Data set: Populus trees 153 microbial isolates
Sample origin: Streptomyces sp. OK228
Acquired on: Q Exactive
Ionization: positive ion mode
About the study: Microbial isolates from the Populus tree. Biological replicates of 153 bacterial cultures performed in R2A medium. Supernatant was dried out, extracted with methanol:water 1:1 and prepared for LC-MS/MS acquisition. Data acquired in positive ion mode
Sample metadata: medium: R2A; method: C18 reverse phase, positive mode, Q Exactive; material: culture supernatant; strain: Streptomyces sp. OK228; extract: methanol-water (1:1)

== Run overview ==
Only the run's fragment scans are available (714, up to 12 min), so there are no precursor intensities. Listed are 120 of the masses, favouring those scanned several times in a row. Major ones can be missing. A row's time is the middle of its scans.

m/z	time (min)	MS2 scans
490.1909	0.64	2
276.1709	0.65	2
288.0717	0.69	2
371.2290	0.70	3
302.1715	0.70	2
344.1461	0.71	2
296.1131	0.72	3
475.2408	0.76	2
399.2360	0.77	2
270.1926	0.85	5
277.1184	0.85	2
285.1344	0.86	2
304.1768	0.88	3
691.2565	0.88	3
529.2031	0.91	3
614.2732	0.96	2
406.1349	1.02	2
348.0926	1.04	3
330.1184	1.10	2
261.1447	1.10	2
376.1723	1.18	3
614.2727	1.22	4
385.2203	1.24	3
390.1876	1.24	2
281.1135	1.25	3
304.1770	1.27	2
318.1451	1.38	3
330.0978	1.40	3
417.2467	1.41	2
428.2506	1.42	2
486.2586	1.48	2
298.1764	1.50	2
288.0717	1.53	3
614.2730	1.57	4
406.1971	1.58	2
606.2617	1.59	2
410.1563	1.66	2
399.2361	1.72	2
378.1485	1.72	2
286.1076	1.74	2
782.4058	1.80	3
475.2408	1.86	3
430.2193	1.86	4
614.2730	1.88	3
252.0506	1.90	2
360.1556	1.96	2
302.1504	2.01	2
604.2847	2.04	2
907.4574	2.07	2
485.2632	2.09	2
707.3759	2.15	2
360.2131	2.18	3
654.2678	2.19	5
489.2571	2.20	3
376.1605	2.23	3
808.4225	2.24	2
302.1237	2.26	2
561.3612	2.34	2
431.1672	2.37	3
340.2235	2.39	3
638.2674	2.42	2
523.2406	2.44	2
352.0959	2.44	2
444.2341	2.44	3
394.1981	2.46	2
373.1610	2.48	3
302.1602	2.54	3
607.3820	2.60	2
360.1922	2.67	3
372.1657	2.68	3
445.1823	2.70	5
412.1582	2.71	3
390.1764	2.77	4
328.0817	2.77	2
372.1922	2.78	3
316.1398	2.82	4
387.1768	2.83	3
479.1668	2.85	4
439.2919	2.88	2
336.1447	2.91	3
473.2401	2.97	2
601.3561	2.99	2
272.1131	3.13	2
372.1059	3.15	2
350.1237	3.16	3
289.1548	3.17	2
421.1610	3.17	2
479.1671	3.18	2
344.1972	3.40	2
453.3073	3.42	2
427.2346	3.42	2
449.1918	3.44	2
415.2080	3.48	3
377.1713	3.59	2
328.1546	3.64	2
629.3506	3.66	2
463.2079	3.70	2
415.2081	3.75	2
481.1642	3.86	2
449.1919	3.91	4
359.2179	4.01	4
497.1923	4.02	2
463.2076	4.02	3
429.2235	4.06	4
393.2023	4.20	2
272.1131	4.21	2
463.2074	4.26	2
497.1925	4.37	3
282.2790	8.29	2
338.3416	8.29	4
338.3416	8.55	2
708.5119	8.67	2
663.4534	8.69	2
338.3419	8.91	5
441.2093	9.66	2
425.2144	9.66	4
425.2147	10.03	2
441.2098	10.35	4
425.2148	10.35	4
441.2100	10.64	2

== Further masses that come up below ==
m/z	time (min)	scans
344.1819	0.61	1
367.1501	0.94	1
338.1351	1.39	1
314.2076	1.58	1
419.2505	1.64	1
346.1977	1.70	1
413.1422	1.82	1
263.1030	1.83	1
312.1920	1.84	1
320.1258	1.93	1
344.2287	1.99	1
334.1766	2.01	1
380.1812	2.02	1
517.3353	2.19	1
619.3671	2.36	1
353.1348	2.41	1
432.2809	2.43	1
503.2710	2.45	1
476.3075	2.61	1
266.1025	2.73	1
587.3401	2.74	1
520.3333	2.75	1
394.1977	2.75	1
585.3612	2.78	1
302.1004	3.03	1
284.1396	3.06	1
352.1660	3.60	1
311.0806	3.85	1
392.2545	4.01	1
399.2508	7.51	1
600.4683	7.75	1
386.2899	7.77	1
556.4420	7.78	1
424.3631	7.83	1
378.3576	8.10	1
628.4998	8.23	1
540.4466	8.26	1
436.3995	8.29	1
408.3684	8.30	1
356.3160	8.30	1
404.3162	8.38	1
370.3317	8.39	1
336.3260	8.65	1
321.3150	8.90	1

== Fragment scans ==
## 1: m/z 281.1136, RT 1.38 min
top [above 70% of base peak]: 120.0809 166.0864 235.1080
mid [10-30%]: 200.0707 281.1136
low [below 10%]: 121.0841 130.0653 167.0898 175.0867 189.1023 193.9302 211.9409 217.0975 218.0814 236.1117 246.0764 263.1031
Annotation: Level 3: C13H16N2O5 | [M+H]+ | Asp-Phe or isomer | NC(CC(=O)O)C(O)=NC(Cc1ccccc1)C(=O)O.
Peak assignments:
m/z 120.0809 C8H10N+
m/z 130.0653 C9H8N+
m/z 166.0864 C9H12NO2+
m/z 175.0867 C10H11N2O+
m/z 189.1023 C11H13N2O+
m/z 200.0707 C12H10NO2+
m/z 217.0975 C12H13N2O2+
m/z 218.0814 C12H12NO3+
m/z 235.1080 C12H15N2O3+
m/z 246.0764 C13H12NO4+
m/z 263.1031 C13H15N2O4+
m/z 281.1136 C13H17N2O5+ precursor

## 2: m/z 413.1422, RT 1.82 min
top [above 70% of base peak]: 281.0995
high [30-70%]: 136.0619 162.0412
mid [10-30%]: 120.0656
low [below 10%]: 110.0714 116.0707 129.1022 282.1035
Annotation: [M+H]+ of C15H20N6O8. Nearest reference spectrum N6-Threonylcarbamoyladenosine, CC(O)C(NC(=O)Nc1ncnc2c1ncn2C1OC(CO)C(O)C1O)C(=O)O; the fit is partial, so an isomer is as likely.
Peak assignments:
m/z 120.0656 C4H10NO3+
m/z 136.0619 C5H6N5+
m/z 162.0412 C6H4N5O+
m/z 281.0995 C10H13N6O4+

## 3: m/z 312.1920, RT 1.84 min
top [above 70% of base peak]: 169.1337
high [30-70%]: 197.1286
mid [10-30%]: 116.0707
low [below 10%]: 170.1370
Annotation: Tentatively Pro-Val-Pro, CC(C)C(NC(=O)C1CCCN1)C(=O)N1CCCC1C(=O)O or a related isomer (C15H25N3O4, [M+H]+). Confidence 0.52.
Chance of each structure for C15H25N3O4 [M+H]+:
Pro-Val-Pro, CC(C)C(NC(=O)C1CCCN1)C(=O)N1CCCC1C(=O)O: 0.30
Val-pro-pro, CC(C)C(N)C(=O)N1CCCC1C(=O)N1CCCC1C(=O)O: 0.11
other: 0.59
Peak assignments:
m/z 116.0707 C5H10NO2+
m/z 169.1337 C9H17N2O+
m/z 197.1286 C10H17N2O2+

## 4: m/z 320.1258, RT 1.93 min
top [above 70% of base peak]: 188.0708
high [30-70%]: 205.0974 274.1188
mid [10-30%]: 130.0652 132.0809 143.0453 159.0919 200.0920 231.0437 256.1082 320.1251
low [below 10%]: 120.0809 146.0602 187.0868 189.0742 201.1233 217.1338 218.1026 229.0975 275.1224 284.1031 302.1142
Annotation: Tentatively aspartyltryptophan, NC(CC(=O)O)C(=O)NC(Cc1c[nH]c2ccccc12)C(=O)O or a related isomer (C15H17N3O5, [M+H]+). Confidence 0.53.
Peak assignments:
m/z 120.0809 C8H10N+
m/z 130.0652 C9H8N+
m/z 132.0809 C9H10N+
m/z 143.0453 C5H7N2O3+
m/z 146.0602 C9H8NO+
m/z 159.0919 C10H11N2+
m/z 187.0868 C11H11N2O+
m/z 188.0708 C11H10NO2+
m/z 200.0920 C9H14NO4+
m/z 205.0974 C11H13N2O2+
m/z 217.1338 C13H17N2O+
m/z 229.0975 C13H13N2O2+
m/z 256.1082 C14H14N3O2+
m/z 274.1188 C14H16N3O3+
m/z 284.1031 C15H14N3O3+
m/z 302.1142 C15H16N3O4+
m/z 320.1251 C15H18N3O5+ precursor

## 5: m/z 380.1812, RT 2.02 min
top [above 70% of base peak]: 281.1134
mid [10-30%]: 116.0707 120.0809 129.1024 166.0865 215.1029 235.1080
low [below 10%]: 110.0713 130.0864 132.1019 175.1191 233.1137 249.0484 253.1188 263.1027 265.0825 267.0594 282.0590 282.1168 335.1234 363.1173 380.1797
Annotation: Tentatively Val-Asp-Phe, CC(C)C(N)C(=O)NC(CC(=O)O)C(=O)NC(Cc1ccccc1)C(=O)O or a related isomer (C18H25N3O6, [M+H]+). Confidence 0.51.
Chance of each structure for C18H25N3O6 [M+H]+:
Val-Asp-Phe, CC(C)C(N)C(=O)NC(CC(=O)O)C(=O)NC(Cc1ccccc1)C(=O)O: 0.36
other: 0.64
Peak assignments:
m/z 110.0713 C5H8N3+
m/z 116.0707 C5H10NO2+
m/z 120.0809 C8H10N+
m/z 129.1024 C6H13N2O+
m/z 166.0865 C9H12NO2+
m/z 215.1029 C9H15N2O4+
m/z 233.1137 C9H17N2O5+
m/z 235.1080 C12H15N2O3+
m/z 253.1188 C12H17N2O4+
m/z 263.1027 C13H15N2O4+
m/z 265.0825 C12H13N2O5+
m/z 281.1134 C13H17N2O5+
m/z 335.1234 C16H19N2O6+
m/z 380.1797 C18H26N3O6+ precursor

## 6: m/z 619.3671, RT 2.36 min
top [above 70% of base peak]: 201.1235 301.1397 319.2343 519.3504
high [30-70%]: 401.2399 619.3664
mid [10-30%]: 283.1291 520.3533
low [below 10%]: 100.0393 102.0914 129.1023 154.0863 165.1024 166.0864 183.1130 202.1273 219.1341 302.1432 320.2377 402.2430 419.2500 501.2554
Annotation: Level 3: C27H50N6O10 | [M+H]+ | Desferrioxamine G1 or isomer | C(CN)CCCN(O)C(=O)CCC(=O)NCCCCCN(O)C(=O)CCC(=O)NCCCCCN(O)C(=O)CCC(=O)O.
Peak assignments:
m/z 201.1235 C9H17N2O3+
m/z 319.2343 C14H31N4O4+
m/z 519.3504 C23H47N6O7+
m/z 619.3664 C27H51N6O10+ precursor

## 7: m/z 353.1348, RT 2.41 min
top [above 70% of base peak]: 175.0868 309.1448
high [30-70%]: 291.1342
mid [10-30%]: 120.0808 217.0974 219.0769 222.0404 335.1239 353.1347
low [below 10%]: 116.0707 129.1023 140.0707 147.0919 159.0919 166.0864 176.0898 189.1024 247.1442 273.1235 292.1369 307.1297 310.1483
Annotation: [M+H]+ of C16H20N2O7; best candidate, uncertain: Cc1cc2nc(C(=O)O)c(=O)n(CC(O)C(O)C(O)CO)c2cc1C. Confidence 0.69.
Chance of each structure for C16H20N2O7 [M+H]+:
Cc1cc2nc(C(=O)O)c(=O)n(CC(O)C(O)C(O)CO)c2cc1C: 0.69
other: 0.31
Peak assignments:
m/z 116.0707 C5H10NO2+
m/z 120.0808 C8H10N+
m/z 129.1023 C6H13N2O+
m/z 140.0707 C7H10NO2+
m/z 147.0919 C9H11N2+
m/z 159.0919 C10H11N2+
m/z 166.0864 C9H12NO2+
m/z 175.0868 C10H11N2O+
m/z 189.1024 C11H13N2O+
m/z 217.0974 C12H13N2O2+
m/z 219.0769 C11H11N2O3+
m/z 222.0404 C10H8NO5+
m/z 247.1442 C14H19N2O2+
m/z 273.1235 C15H17N2O3+
m/z 291.1342 C15H19N2O4+
m/z 309.1448 C15H21N2O5+
m/z 335.1239 C16H19N2O6+
m/z 353.1347 C16H21N2O7+ precursor

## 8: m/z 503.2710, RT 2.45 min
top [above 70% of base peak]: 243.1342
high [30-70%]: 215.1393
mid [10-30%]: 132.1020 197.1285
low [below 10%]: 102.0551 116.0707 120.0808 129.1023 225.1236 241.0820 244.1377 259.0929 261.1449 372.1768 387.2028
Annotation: Tentatively CC(C)CC(N)C(=O)NC(CCC(=O)O)C(=O)NC(CCC(=O)O)C(=O)NC(CC(C)C)C(=O)O or a related isomer (C22H38N4O9, [M+H]+). Confidence 0.51.
Chance of each structure for C22H38N4O9 [M+H]+:
CC(C)CC(N)C(=O)NC(CCC(=O)O)C(=O)NC(CCC(=O)O)C(=O)NC(CC(C)C)C(=O)O: 0.16
other: 0.84
Peak assignments:
m/z 102.0551 C4H8NO2+
m/z 129.1023 C6H13N2O+
m/z 132.1020 C6H14NO2+
m/z 197.1285 C10H17N2O2+
m/z 215.1393 C10H19N2O3+
m/z 225.1236 C11H17N2O3+
m/z 243.1342 C11H19N2O4+
m/z 259.0929 C10H15N2O6+
m/z 261.1449 C11H21N2O5+
m/z 372.1768 C16H26N3O7+

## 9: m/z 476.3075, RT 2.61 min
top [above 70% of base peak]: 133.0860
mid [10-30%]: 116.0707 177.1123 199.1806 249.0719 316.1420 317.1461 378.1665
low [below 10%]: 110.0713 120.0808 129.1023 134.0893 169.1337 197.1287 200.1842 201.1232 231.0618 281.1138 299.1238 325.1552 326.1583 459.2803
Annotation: Likely decaethylene glycol, OCCOCCOCCOCCOCCOCCOCCOCCOCCOCCO or a close isomer (C20H42O11, [M+NH4]+). Confidence 0.79.
Chance of each structure for C20H42O11 [M+NH4]+:
decaethylene glycol, OCCOCCOCCOCCOCCOCCOCCOCCOCCOCCO: 0.36
other: 0.64
Peak assignments:
m/z 133.0860 C6H13O3+
m/z 177.1123 C8H17O4+
m/z 317.1461 C11H25O10+
m/z 459.2803 C20H43O11+

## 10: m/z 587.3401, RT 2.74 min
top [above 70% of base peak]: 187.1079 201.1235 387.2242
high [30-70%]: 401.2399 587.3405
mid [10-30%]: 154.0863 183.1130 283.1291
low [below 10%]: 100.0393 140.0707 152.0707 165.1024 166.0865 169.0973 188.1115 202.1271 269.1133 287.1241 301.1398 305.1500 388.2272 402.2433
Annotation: Level 2: desmethylenylnocardamine | C26H46N6O9 | [M+H]+ | O=C1CCC(=O)N(O)CCCCCNC(=O)CCC(=O)N(O)CCCCNC(=O)CCC(=O)N(O)CCCCCN1.
Peak assignments:
m/z 100.0393 C4H6NO2+
m/z 140.0707 C7H10NO2+
m/z 152.0707 C8H10NO2+
m/z 154.0863 C8H12NO2+
m/z 165.1024 C9H13N2O+
m/z 166.0865 C9H12NO2+
m/z 169.0973 C8H13N2O2+
m/z 183.1130 C9H15N2O2+
m/z 187.1079 C8H15N2O3+
m/z 201.1235 C9H17N2O3+
m/z 269.1133 C12H17N2O5+
m/z 387.2242 C17H31N4O6+
m/z 401.2399 C18H33N4O6+
m/z 587.3405 C26H47N6O9+ precursor

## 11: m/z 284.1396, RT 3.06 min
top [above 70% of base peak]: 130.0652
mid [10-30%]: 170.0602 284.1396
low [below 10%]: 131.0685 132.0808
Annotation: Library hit: cyclo(L-Trp-L-Pro); C16H17N3O2; [M+H]+; O=C1NC(Cc2c[nH]c3ccccc23)C(=O)N2CCCC12.
Peak assignments:
m/z 130.0652 C9H8N+ indolylmethyl (quinolinium)
m/z 132.0808 C9H10N+ (*Cc1c[nH]c2ccccc12)
m/z 170.0602 C11H8NO+
m/z 284.1396 C16H18N3O2+ precursor

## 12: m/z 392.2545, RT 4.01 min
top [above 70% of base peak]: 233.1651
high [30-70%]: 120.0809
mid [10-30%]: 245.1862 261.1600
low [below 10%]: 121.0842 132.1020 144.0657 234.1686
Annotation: Tentatively Phe-Leu-Leu, CC(C)CC(NC(=O)C(CC(C)C)NC(=O)C(N)Cc1ccccc1)C(=O)O or a related isomer (C21H33N3O4, [M+H]+). Confidence 0.53. Class: Polypeptides.
Chance of each structure for C21H33N3O4 [M+H]+:
Phe-Leu-Leu, CC(C)CC(NC(=O)C(CC(C)C)NC(=O)C(N)Cc1ccccc1)C(=O)O: 0.34
Phe-Leu-Ile, CCC(C)C(NC(=O)C(CC(C)C)NC(=O)C(N)Cc1ccccc1)C(=O)O: 0.14
Phe-Ile-Leu, CCC(C)C(NC(=O)C(N)Cc1ccccc1)C(=O)NC(CC(C)C)C(=O)O: 0.08
Phe-Ile-Ile, CCC(C)C(NC(=O)C(NC(=O)C(N)Cc1ccccc1)C(C)CC)C(=O)O: 0.05
other: 0.39
Peak assignments:
m/z 120.0809 C8H10N+
m/z 233.1651 C14H21N2O+
m/z 245.1862 C12H25N2O3+
m/z 261.1600 C15H21N2O2+

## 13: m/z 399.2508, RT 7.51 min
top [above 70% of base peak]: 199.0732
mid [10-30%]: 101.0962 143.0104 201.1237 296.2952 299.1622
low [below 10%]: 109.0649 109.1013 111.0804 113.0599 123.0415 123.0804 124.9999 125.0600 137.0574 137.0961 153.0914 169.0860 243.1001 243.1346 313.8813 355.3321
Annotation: [M+H]+ of C18H39O7P, probably Tri(butoxyethyl)phosphate, CCCCOCCOP(=O)(OCCOCCCC)OCCOCCCC. Confidence 0.88.
Chance of each structure for C18H39O7P [M+H]+:
Tri(butoxyethyl)phosphate, CCCCOCCOP(=O)(OCCOCCCC)OCCOCCCC: 0.88
other: 0.12
Peak assignments:
m/z 101.0962 C6H13O+ (*CCOCCCC)
m/z 109.0649 C7H9O+
m/z 109.1013 C8H13+
m/z 111.0804 C7H11O+
m/z 113.0599 C6H9O2+
m/z 123.0804 C8H11O+
m/z 124.9999 C2H6O4P+
m/z 125.0600 C7H9O2+
m/z 137.0961 C9H13O+
m/z 143.0104 C2H8O5P+
m/z 199.0732 C6H16O5P+
m/z 243.1346 C9H24O5P+
m/z 299.1622 C12H28O6P+ (*OP(=O)(OCCOCCCC)OCCOCCCC)

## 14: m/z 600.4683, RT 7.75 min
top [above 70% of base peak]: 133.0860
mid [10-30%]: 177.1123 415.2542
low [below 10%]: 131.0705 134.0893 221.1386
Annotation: Likely Polidocanol, CCCCCCCCCCCCOCCOCCOCCOCCOCCOCCOCCOCCOCCO or a close isomer (C30H62O10, [M+NH4]+). Confidence 0.76.
Peak assignments:
m/z 131.0705 C6H11O3+
m/z 133.0860 C6H13O3+
m/z 177.1123 C8H17O4+
m/z 221.1386 C10H21O5+
m/z 415.2542 C18H39O10+

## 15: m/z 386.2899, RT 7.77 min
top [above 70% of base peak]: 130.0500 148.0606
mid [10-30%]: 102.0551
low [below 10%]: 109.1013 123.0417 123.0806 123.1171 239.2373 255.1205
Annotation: Likely N-Palmitoyl glutamic acid, CCCCCCCCCCCCCCCC(=O)NC(CCC(=O)O)C(=O)O or a close isomer (C21H39NO5, [M+H]+). Confidence 0.88.
Peak assignments:
m/z 102.0551 C4H8NO2+
m/z 130.0500 C5H8NO3+
m/z 148.0606 C5H10NO4+

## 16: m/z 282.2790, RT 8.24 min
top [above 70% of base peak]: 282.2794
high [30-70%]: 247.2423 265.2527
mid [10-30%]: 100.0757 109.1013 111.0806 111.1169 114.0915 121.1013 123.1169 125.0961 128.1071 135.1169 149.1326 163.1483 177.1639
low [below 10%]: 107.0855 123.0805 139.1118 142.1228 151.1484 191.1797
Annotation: Tentatively the lipid FA 18:1 amide (C18H35NO, [M+H]+). Confidence 0.52.
Peak assignments:
m/z 100.0757 C5H10NO+
m/z 107.0855 C8H11+
m/z 109.1013 C8H13+
m/z 111.0806 C7H11O+
m/z 111.1169 C8H15+
m/z 114.0915 C6H12NO+
m/z 121.1013 C9H13+
m/z 123.0805 C8H11O+
m/z 123.1169 C9H15+
m/z 125.0961 C8H13O+
m/z 128.1071 C7H14NO+
m/z 135.1169 C10H15+
m/z 139.1118 C9H15O+
m/z 142.1228 C8H16NO+
m/z 149.1326 C11H17+
m/z 151.1484 C11H19+
m/z 247.2423 C18H31+
m/z 265.2527 C18H33O+
m/z 282.2794 C18H36NO+ precursor

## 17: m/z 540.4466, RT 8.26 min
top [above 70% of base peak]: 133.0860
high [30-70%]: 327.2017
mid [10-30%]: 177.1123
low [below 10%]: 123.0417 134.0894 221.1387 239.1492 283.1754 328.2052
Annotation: Tentatively CCCCCCCCCCCCCCOCCOCCOCCOCCOCCOCCOCCO or a related isomer (C28H58O8, [M+NH4]+). Confidence 0.51.
Peak assignments:
m/z 239.1492 C10H23O6+
m/z 283.1754 C12H27O7+
m/z 327.2017 C14H31O8+

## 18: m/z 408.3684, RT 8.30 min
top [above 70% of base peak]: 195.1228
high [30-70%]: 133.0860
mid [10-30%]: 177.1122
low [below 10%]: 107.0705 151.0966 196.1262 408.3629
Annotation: Tentatively 2-[2-[2-(2-tetradecoxyethoxy)ethoxy]ethoxy]ethanol, CCCCCCCCCCCCCCOCCOCCOCCOCCO or a related isomer (C22H46O5, [M+NH4]+). Confidence 0.69.
Peak assignments:
m/z 107.0705 C4H11O3+
m/z 151.0966 C6H15O4+
m/z 195.1228 C8H19O5+

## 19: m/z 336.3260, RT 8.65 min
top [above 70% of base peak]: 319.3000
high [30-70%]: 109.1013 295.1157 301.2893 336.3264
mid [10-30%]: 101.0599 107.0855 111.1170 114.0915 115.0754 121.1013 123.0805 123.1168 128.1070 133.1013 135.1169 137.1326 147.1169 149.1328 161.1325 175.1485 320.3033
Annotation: Likely the lipid FA 22:2 amide (C22H41NO, [M+H]+). Confidence 0.83.
Peak assignments:
m/z 107.0855 C8H11+
m/z 109.1013 C8H13+
m/z 111.1170 C8H15+
m/z 114.0915 C6H12NO+
m/z 121.1013 C9H13+
m/z 123.0805 C8H11O+
m/z 123.1168 C9H15+
m/z 128.1070 C7H14NO+
m/z 133.1013 C10H13+
m/z 135.1169 C10H15+
m/z 137.1326 C10H17+
m/z 147.1169 C11H15+
m/z 149.1328 C11H17+
m/z 161.1325 C12H17+
m/z 175.1485 C13H19+
m/z 301.2893 C22H37+
m/z 319.3000 C22H39O+
m/z 336.3264 C22H42NO+ precursor

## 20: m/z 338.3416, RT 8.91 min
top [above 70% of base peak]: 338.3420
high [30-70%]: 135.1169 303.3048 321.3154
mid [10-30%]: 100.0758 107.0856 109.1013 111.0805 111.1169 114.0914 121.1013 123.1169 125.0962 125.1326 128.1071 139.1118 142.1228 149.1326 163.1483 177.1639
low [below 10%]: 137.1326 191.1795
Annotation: FA 22:1 amide, C22H43NO, [M+H]+ (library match).
Peak assignments:
m/z 109.1013 C8H13+
m/z 111.1169 C8H15+
m/z 114.0914 C6H12NO+
m/z 121.1013 C9H13+
m/z 123.1169 C9H15+
m/z 125.1326 C9H17+
m/z 128.1071 C7H14NO+
m/z 135.1169 C10H15+
m/z 137.1326 C10H17+
m/z 139.1118 C9H15O+
m/z 142.1228 C8H16NO+
m/z 149.1326 C11H17+
m/z 163.1483 C12H19+
m/z 177.1639 C13H21+
m/z 303.3048 C22H39+
m/z 321.3154 C22H41O+
m/z 338.3420 C22H44NO+ precursor

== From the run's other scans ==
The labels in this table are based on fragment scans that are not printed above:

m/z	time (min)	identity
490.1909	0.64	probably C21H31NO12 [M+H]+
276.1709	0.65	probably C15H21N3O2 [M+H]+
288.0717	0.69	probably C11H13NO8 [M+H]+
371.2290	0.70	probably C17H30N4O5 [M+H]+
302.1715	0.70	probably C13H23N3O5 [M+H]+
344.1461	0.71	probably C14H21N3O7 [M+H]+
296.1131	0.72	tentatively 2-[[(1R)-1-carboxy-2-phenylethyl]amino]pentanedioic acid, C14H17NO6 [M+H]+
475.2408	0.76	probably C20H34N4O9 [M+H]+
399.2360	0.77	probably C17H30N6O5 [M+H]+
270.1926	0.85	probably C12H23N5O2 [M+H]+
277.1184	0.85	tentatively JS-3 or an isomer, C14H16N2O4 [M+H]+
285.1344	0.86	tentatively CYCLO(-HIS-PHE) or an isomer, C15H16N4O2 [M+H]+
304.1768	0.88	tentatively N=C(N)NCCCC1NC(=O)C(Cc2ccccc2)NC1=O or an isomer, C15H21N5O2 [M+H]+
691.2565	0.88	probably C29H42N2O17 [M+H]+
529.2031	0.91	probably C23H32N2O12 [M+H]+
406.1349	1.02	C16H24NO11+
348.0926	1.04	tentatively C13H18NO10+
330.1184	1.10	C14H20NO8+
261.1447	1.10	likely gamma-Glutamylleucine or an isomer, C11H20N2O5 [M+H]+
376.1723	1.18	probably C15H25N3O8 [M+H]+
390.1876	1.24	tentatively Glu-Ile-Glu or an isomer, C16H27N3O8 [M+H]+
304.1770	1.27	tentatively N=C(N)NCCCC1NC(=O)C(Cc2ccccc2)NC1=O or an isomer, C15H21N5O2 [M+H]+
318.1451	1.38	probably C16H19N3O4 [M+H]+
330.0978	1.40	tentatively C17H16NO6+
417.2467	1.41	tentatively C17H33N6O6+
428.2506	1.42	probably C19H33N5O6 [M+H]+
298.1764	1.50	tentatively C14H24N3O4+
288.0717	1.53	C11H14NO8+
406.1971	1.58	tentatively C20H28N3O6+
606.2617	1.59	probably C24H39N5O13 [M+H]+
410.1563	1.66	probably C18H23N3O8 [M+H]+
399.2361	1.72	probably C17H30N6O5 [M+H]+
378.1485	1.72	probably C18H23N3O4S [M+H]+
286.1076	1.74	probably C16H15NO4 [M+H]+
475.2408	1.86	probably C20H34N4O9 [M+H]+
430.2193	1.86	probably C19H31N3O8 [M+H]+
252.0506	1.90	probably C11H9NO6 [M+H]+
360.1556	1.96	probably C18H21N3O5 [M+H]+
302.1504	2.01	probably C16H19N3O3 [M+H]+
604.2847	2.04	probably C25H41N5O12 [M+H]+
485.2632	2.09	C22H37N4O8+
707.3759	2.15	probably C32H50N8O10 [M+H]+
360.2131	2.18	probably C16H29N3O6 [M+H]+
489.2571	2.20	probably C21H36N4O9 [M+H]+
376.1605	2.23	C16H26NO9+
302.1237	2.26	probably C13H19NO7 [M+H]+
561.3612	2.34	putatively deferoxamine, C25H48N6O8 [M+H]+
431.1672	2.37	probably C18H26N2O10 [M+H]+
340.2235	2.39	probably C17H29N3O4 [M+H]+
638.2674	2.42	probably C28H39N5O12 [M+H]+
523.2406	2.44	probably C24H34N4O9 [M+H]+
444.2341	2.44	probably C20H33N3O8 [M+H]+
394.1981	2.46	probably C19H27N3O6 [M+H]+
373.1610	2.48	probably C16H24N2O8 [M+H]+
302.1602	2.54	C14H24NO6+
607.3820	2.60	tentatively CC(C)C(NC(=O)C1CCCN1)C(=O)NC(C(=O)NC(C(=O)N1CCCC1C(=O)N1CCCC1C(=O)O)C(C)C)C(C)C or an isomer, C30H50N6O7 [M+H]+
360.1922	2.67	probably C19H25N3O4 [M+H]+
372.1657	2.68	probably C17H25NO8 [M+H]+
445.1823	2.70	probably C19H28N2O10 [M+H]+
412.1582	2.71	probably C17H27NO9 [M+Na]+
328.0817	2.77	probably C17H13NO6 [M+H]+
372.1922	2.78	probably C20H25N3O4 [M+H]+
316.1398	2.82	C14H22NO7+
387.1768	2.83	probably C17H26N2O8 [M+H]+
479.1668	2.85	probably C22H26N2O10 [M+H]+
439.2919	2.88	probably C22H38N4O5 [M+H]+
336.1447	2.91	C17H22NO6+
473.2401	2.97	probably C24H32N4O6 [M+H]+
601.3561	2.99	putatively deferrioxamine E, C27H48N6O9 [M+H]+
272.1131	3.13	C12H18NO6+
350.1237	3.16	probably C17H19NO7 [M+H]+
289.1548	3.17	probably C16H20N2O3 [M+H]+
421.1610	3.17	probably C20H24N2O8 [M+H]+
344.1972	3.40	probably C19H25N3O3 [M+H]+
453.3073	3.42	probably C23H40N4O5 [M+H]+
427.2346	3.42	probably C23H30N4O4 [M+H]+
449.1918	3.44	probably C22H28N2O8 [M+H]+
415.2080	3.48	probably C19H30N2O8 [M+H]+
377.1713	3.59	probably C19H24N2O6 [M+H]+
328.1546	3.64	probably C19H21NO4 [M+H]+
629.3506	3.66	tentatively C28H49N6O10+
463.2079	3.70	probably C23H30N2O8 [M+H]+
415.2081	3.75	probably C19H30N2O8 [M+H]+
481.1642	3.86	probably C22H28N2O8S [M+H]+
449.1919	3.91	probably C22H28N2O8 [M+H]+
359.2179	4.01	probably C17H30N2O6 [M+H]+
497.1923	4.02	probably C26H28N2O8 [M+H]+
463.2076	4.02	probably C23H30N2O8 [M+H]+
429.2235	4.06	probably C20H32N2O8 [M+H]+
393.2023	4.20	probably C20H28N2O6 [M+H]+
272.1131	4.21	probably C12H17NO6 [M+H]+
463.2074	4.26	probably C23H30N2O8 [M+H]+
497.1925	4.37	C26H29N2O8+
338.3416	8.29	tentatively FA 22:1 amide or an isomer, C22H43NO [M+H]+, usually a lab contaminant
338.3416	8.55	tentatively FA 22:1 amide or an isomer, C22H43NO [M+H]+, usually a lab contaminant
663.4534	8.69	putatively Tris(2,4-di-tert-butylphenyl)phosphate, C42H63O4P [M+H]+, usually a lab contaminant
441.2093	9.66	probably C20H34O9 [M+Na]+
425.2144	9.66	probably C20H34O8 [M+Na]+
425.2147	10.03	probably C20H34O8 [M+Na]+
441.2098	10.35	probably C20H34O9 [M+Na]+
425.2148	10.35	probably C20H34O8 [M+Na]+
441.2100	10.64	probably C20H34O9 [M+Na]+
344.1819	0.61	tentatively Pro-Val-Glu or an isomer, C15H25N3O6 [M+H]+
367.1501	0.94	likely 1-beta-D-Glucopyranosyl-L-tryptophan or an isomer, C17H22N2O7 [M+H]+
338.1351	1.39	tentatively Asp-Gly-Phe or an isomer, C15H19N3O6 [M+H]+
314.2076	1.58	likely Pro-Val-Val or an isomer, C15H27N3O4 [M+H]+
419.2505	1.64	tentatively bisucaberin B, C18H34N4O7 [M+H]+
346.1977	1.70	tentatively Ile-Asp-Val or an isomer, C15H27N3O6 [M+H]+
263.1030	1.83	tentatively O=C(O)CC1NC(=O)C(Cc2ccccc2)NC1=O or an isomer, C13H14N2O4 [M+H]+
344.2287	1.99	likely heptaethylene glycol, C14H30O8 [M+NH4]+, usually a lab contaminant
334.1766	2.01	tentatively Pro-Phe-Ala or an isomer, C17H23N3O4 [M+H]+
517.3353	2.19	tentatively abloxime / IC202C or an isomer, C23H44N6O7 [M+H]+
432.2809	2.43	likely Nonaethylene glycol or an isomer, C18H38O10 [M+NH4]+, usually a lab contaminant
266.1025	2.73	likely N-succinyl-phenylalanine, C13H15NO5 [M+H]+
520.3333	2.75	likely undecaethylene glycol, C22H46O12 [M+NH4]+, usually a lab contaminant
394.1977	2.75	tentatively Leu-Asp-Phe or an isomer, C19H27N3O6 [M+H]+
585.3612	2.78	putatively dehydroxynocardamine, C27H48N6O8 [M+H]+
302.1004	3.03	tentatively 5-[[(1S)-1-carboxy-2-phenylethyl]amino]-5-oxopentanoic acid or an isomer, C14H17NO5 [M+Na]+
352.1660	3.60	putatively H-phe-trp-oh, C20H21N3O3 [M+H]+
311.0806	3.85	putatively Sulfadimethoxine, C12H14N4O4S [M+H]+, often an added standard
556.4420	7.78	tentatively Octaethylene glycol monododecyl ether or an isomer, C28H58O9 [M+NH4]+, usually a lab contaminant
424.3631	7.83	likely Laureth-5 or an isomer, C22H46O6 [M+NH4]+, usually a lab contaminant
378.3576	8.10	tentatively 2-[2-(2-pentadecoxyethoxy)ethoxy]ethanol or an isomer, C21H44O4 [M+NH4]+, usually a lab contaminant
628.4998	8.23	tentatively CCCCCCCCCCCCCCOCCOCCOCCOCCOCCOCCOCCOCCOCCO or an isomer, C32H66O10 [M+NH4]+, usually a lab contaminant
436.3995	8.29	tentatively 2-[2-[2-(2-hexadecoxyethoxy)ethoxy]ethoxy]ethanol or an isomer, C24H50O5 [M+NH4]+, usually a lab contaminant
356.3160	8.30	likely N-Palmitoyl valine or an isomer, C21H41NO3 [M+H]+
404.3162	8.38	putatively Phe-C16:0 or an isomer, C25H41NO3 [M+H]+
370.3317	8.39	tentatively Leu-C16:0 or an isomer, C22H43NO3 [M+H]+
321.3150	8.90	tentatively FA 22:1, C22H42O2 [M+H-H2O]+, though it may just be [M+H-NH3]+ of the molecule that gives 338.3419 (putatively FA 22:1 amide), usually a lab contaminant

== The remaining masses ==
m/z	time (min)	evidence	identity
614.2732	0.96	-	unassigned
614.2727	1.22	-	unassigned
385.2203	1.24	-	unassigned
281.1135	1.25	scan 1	tentatively Asp-Phe or an isomer, C13H16N2O5 [M+H]+
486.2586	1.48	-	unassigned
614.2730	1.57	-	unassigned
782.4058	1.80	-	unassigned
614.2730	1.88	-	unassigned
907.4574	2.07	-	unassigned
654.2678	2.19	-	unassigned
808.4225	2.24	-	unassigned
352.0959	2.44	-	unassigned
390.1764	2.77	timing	probably [M+H]+ of the molecule that gives 412.1582 (C17H27NO9)
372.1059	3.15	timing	probably [M+Na]+ of the molecule that gives 350.1237 (C17H19NO7)
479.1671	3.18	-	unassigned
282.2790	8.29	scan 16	tentatively FA 18:1 amide, C18H35NO [M+H]+, usually a lab contaminant
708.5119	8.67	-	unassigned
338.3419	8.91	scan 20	putatively FA 22:1 amide, C22H43NO [M+H]+, usually a lab contaminant
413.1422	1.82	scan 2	tentatively N6-Threonylcarbamoyladenosine or an isomer, C15H20N6O8 [M+H]+
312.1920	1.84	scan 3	tentatively Pro-Val-Pro or an isomer, C15H25N3O4 [M+H]+
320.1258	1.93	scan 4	tentatively aspartyltryptophan or an isomer, C15H17N3O5 [M+H]+
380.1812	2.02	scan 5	tentatively Val-Asp-Phe or an isomer, C18H25N3O6 [M+H]+
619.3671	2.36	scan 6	tentatively Desferrioxamine G1 or an isomer, C27H50N6O10 [M+H]+
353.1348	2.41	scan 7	tentatively Cc1cc2nc(C(=O)O)c(=O)n(CC(O)C(O)C(O)CO)c2cc1C, C16H20N2O7 [M+H]+
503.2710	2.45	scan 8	tentatively CC(C)CC(N)C(=O)NC(CCC(=O)O)C(=O)NC(CCC(=O)O)C(=O)NC(CC(C)C)C(=O)O or an isomer, C22H38N4O9 [M+H]+
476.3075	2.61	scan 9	likely decaethylene glycol or an isomer, C20H42O11 [M+NH4]+, usually a lab contaminant
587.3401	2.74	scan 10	putatively desmethylenylnocardamine, C26H46N6O9 [M+H]+
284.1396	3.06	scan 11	putatively cyclo(L-Trp-L-Pro), C16H17N3O2 [M+H]+
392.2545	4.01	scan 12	tentatively Phe-Leu-Leu or an isomer, C21H33N3O4 [M+H]+
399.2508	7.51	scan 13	likely Tri(butoxyethyl)phosphate, C18H39O7P [M+H]+, usually a lab contaminant
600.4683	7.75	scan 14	likely Polidocanol or an isomer, C30H62O10 [M+NH4]+, usually a lab contaminant
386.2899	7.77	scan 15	likely N-Palmitoyl glutamic acid or an isomer, C21H39NO5 [M+H]+
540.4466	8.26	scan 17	tentatively CCCCCCCCCCCCCCOCCOCCOCCOCCOCCOCCOCCO or an isomer, C28H58O8 [M+NH4]+, usually a lab contaminant
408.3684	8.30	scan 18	tentatively 2-[2-[2-(2-tetradecoxyethoxy)ethoxy]ethoxy]ethanol or an isomer, C22H46O5 [M+NH4]+, usually a lab contaminant
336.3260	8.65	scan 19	likely FA 22:2 amide, C22H41NO [M+H]+, usually a lab contaminant

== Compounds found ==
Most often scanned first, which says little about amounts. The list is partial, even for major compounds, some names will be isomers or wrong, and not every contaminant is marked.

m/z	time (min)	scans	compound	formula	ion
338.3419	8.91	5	putatively FA 22:1 amide, usually a lab contaminant	C22H43NO	[M+H]+
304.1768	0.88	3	tentatively N=C(N)NCCCC1NC(=O)C(Cc2ccccc2)NC1=O or an isomer	C15H21N5O2	[M+H]+
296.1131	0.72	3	tentatively 2-[[(1R)-1-carboxy-2-phenylethyl]amino]pentanedioic acid	C14H17NO6	[M+H]+
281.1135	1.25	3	tentatively Asp-Phe or an isomer	C13H16N2O5	[M+H]+
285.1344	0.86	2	tentatively CYCLO(-HIS-PHE) or an isomer	C15H16N4O2	[M+H]+
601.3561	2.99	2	putatively deferrioxamine E	C27H48N6O9	[M+H]+
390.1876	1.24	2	tentatively Glu-Ile-Glu or an isomer	C16H27N3O8	[M+H]+
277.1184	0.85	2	tentatively JS-3 or an isomer	C14H16N2O4	[M+H]+
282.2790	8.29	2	tentatively FA 18:1 amide, usually a lab contaminant	C18H35NO	[M+H]+
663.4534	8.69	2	putatively Tris(2,4-di-tert-butylphenyl)phosphate, usually a lab contaminant	C42H63O4P	[M+H]+
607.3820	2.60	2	tentatively CC(C)C(NC(=O)C1CCCN1)C(=O)NC(C(=O)NC(C(=O)N1CCCC1C(=O)N1CCCC1C(=O)O)C(C)C)C(C)C or an isomer	C30H50N6O7	[M+H]+
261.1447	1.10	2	likely gamma-Glutamylleucine or an isomer	C11H20N2O5	[M+H]+
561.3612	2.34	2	putatively deferoxamine	C25H48N6O8	[M+H]+
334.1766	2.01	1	tentatively Pro-Phe-Ala or an isomer	C17H23N3O4	[M+H]+
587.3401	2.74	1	putatively desmethylenylnocardamine	C26H46N6O9	[M+H]+
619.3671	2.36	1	tentatively Desferrioxamine G1 or an isomer	C27H50N6O10	[M+H]+
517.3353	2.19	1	tentatively abloxime / IC202C or an isomer	C23H44N6O7	[M+H]+
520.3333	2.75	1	likely undecaethylene glycol, usually a lab contaminant	C22H46O12	[M+NH4]+
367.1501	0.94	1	likely 1-beta-D-Glucopyranosyl-L-tryptophan or an isomer	C17H22N2O7	[M+H]+
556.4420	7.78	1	tentatively Octaethylene glycol monododecyl ether or an isomer, usually a lab contaminant	C28H58O9	[M+NH4]+
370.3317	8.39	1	tentatively Leu-C16:0 or an isomer	C22H43NO3	[M+H]+
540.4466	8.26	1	tentatively CCCCCCCCCCCCCCOCCOCCOCCOCCOCCOCCOCCO or an isomer, usually a lab contaminant	C28H58O8	[M+NH4]+
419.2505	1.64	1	tentatively bisucaberin B	C18H34N4O7	[M+H]+
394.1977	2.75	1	tentatively Leu-Asp-Phe or an isomer	C19H27N3O6	[M+H]+
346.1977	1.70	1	tentatively Ile-Asp-Val or an isomer	C15H27N3O6	[M+H]+
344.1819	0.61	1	tentatively Pro-Val-Glu or an isomer	C15H25N3O6	[M+H]+
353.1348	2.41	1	tentatively Cc1cc2nc(C(=O)O)c(=O)n(CC(O)C(O)C(O)CO)c2cc1C	C16H20N2O7	[M+H]+
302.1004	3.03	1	tentatively 5-[[(1S)-1-carboxy-2-phenylethyl]amino]-5-oxopentanoic acid or an isomer	C14H17NO5	[M+Na]+
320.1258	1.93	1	tentatively aspartyltryptophan or an isomer	C15H17N3O5	[M+H]+
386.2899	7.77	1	likely N-Palmitoyl glutamic acid or an isomer	C21H39NO5	[M+H]+
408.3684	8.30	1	tentatively 2-[2-[2-(2-tetradecoxyethoxy)ethoxy]ethoxy]ethanol or an isomer, usually a lab contaminant	C22H46O5	[M+NH4]+
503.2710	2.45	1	tentatively CC(C)CC(N)C(=O)NC(CCC(=O)O)C(=O)NC(CCC(=O)O)C(=O)NC(CC(C)C)C(=O)O or an isomer	C22H38N4O9	[M+H]+
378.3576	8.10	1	tentatively 2-[2-(2-pentadecoxyethoxy)ethoxy]ethanol or an isomer, usually a lab contaminant	C21H44O4	[M+NH4]+
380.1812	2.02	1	tentatively Val-Asp-Phe or an isomer	C18H25N3O6	[M+H]+
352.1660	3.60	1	putatively H-phe-trp-oh	C20H21N3O3	[M+H]+
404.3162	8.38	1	putatively Phe-C16:0 or an isomer	C25H41NO3	[M+H]+
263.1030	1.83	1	tentatively O=C(O)CC1NC(=O)C(Cc2ccccc2)NC1=O or an isomer	C13H14N2O4	[M+H]+
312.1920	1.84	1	tentatively Pro-Val-Pro or an isomer	C15H25N3O4	[M+H]+
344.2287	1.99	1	likely heptaethylene glycol, usually a lab contaminant	C14H30O8	[M+NH4]+
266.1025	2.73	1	likely N-succinyl-phenylalanine	C13H15NO5	[M+H]+
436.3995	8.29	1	tentatively 2-[2-[2-(2-hexadecoxyethoxy)ethoxy]ethoxy]ethanol or an isomer, usually a lab contaminant	C24H50O5	[M+NH4]+
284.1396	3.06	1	putatively cyclo(L-Trp-L-Pro)	C16H17N3O2	[M+H]+
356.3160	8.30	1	likely N-Palmitoyl valine or an isomer	C21H41NO3	[M+H]+
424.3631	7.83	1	likely Laureth-5 or an isomer, usually a lab contaminant	C22H46O6	[M+NH4]+
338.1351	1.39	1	tentatively Asp-Gly-Phe or an isomer	C15H19N3O6	[M+H]+
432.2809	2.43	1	likely Nonaethylene glycol or an isomer, usually a lab contaminant	C18H38O10	[M+NH4]+
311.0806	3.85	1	putatively Sulfadimethoxine, often an added standard	C12H14N4O4S	[M+H]+
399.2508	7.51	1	likely Tri(butoxyethyl)phosphate, usually a lab contaminant	C18H39O7P	[M+H]+
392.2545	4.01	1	tentatively Phe-Leu-Leu or an isomer	C21H33N3O4	[M+H]+
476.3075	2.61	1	likely decaethylene glycol or an isomer, usually a lab contaminant	C20H42O11	[M+NH4]+
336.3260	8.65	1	likely FA 22:2 amide, usually a lab contaminant	C22H41NO	[M+H]+
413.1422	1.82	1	tentatively N6-Threonylcarbamoyladenosine or an isomer	C15H20N6O8	[M+H]+
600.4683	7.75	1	likely Polidocanol or an isomer, usually a lab contaminant	C30H62O10	[M+NH4]+
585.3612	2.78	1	putatively dehydroxynocardamine	C27H48N6O8	[M+H]+
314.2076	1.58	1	likely Pro-Val-Val or an isomer	C15H27N3O4	[M+H]+
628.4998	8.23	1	tentatively CCCCCCCCCCCCCCOCCOCCOCCOCCOCCOCCOCCOCCOCCO or an isomer, usually a lab contaminant	C32H66O10	[M+NH4]+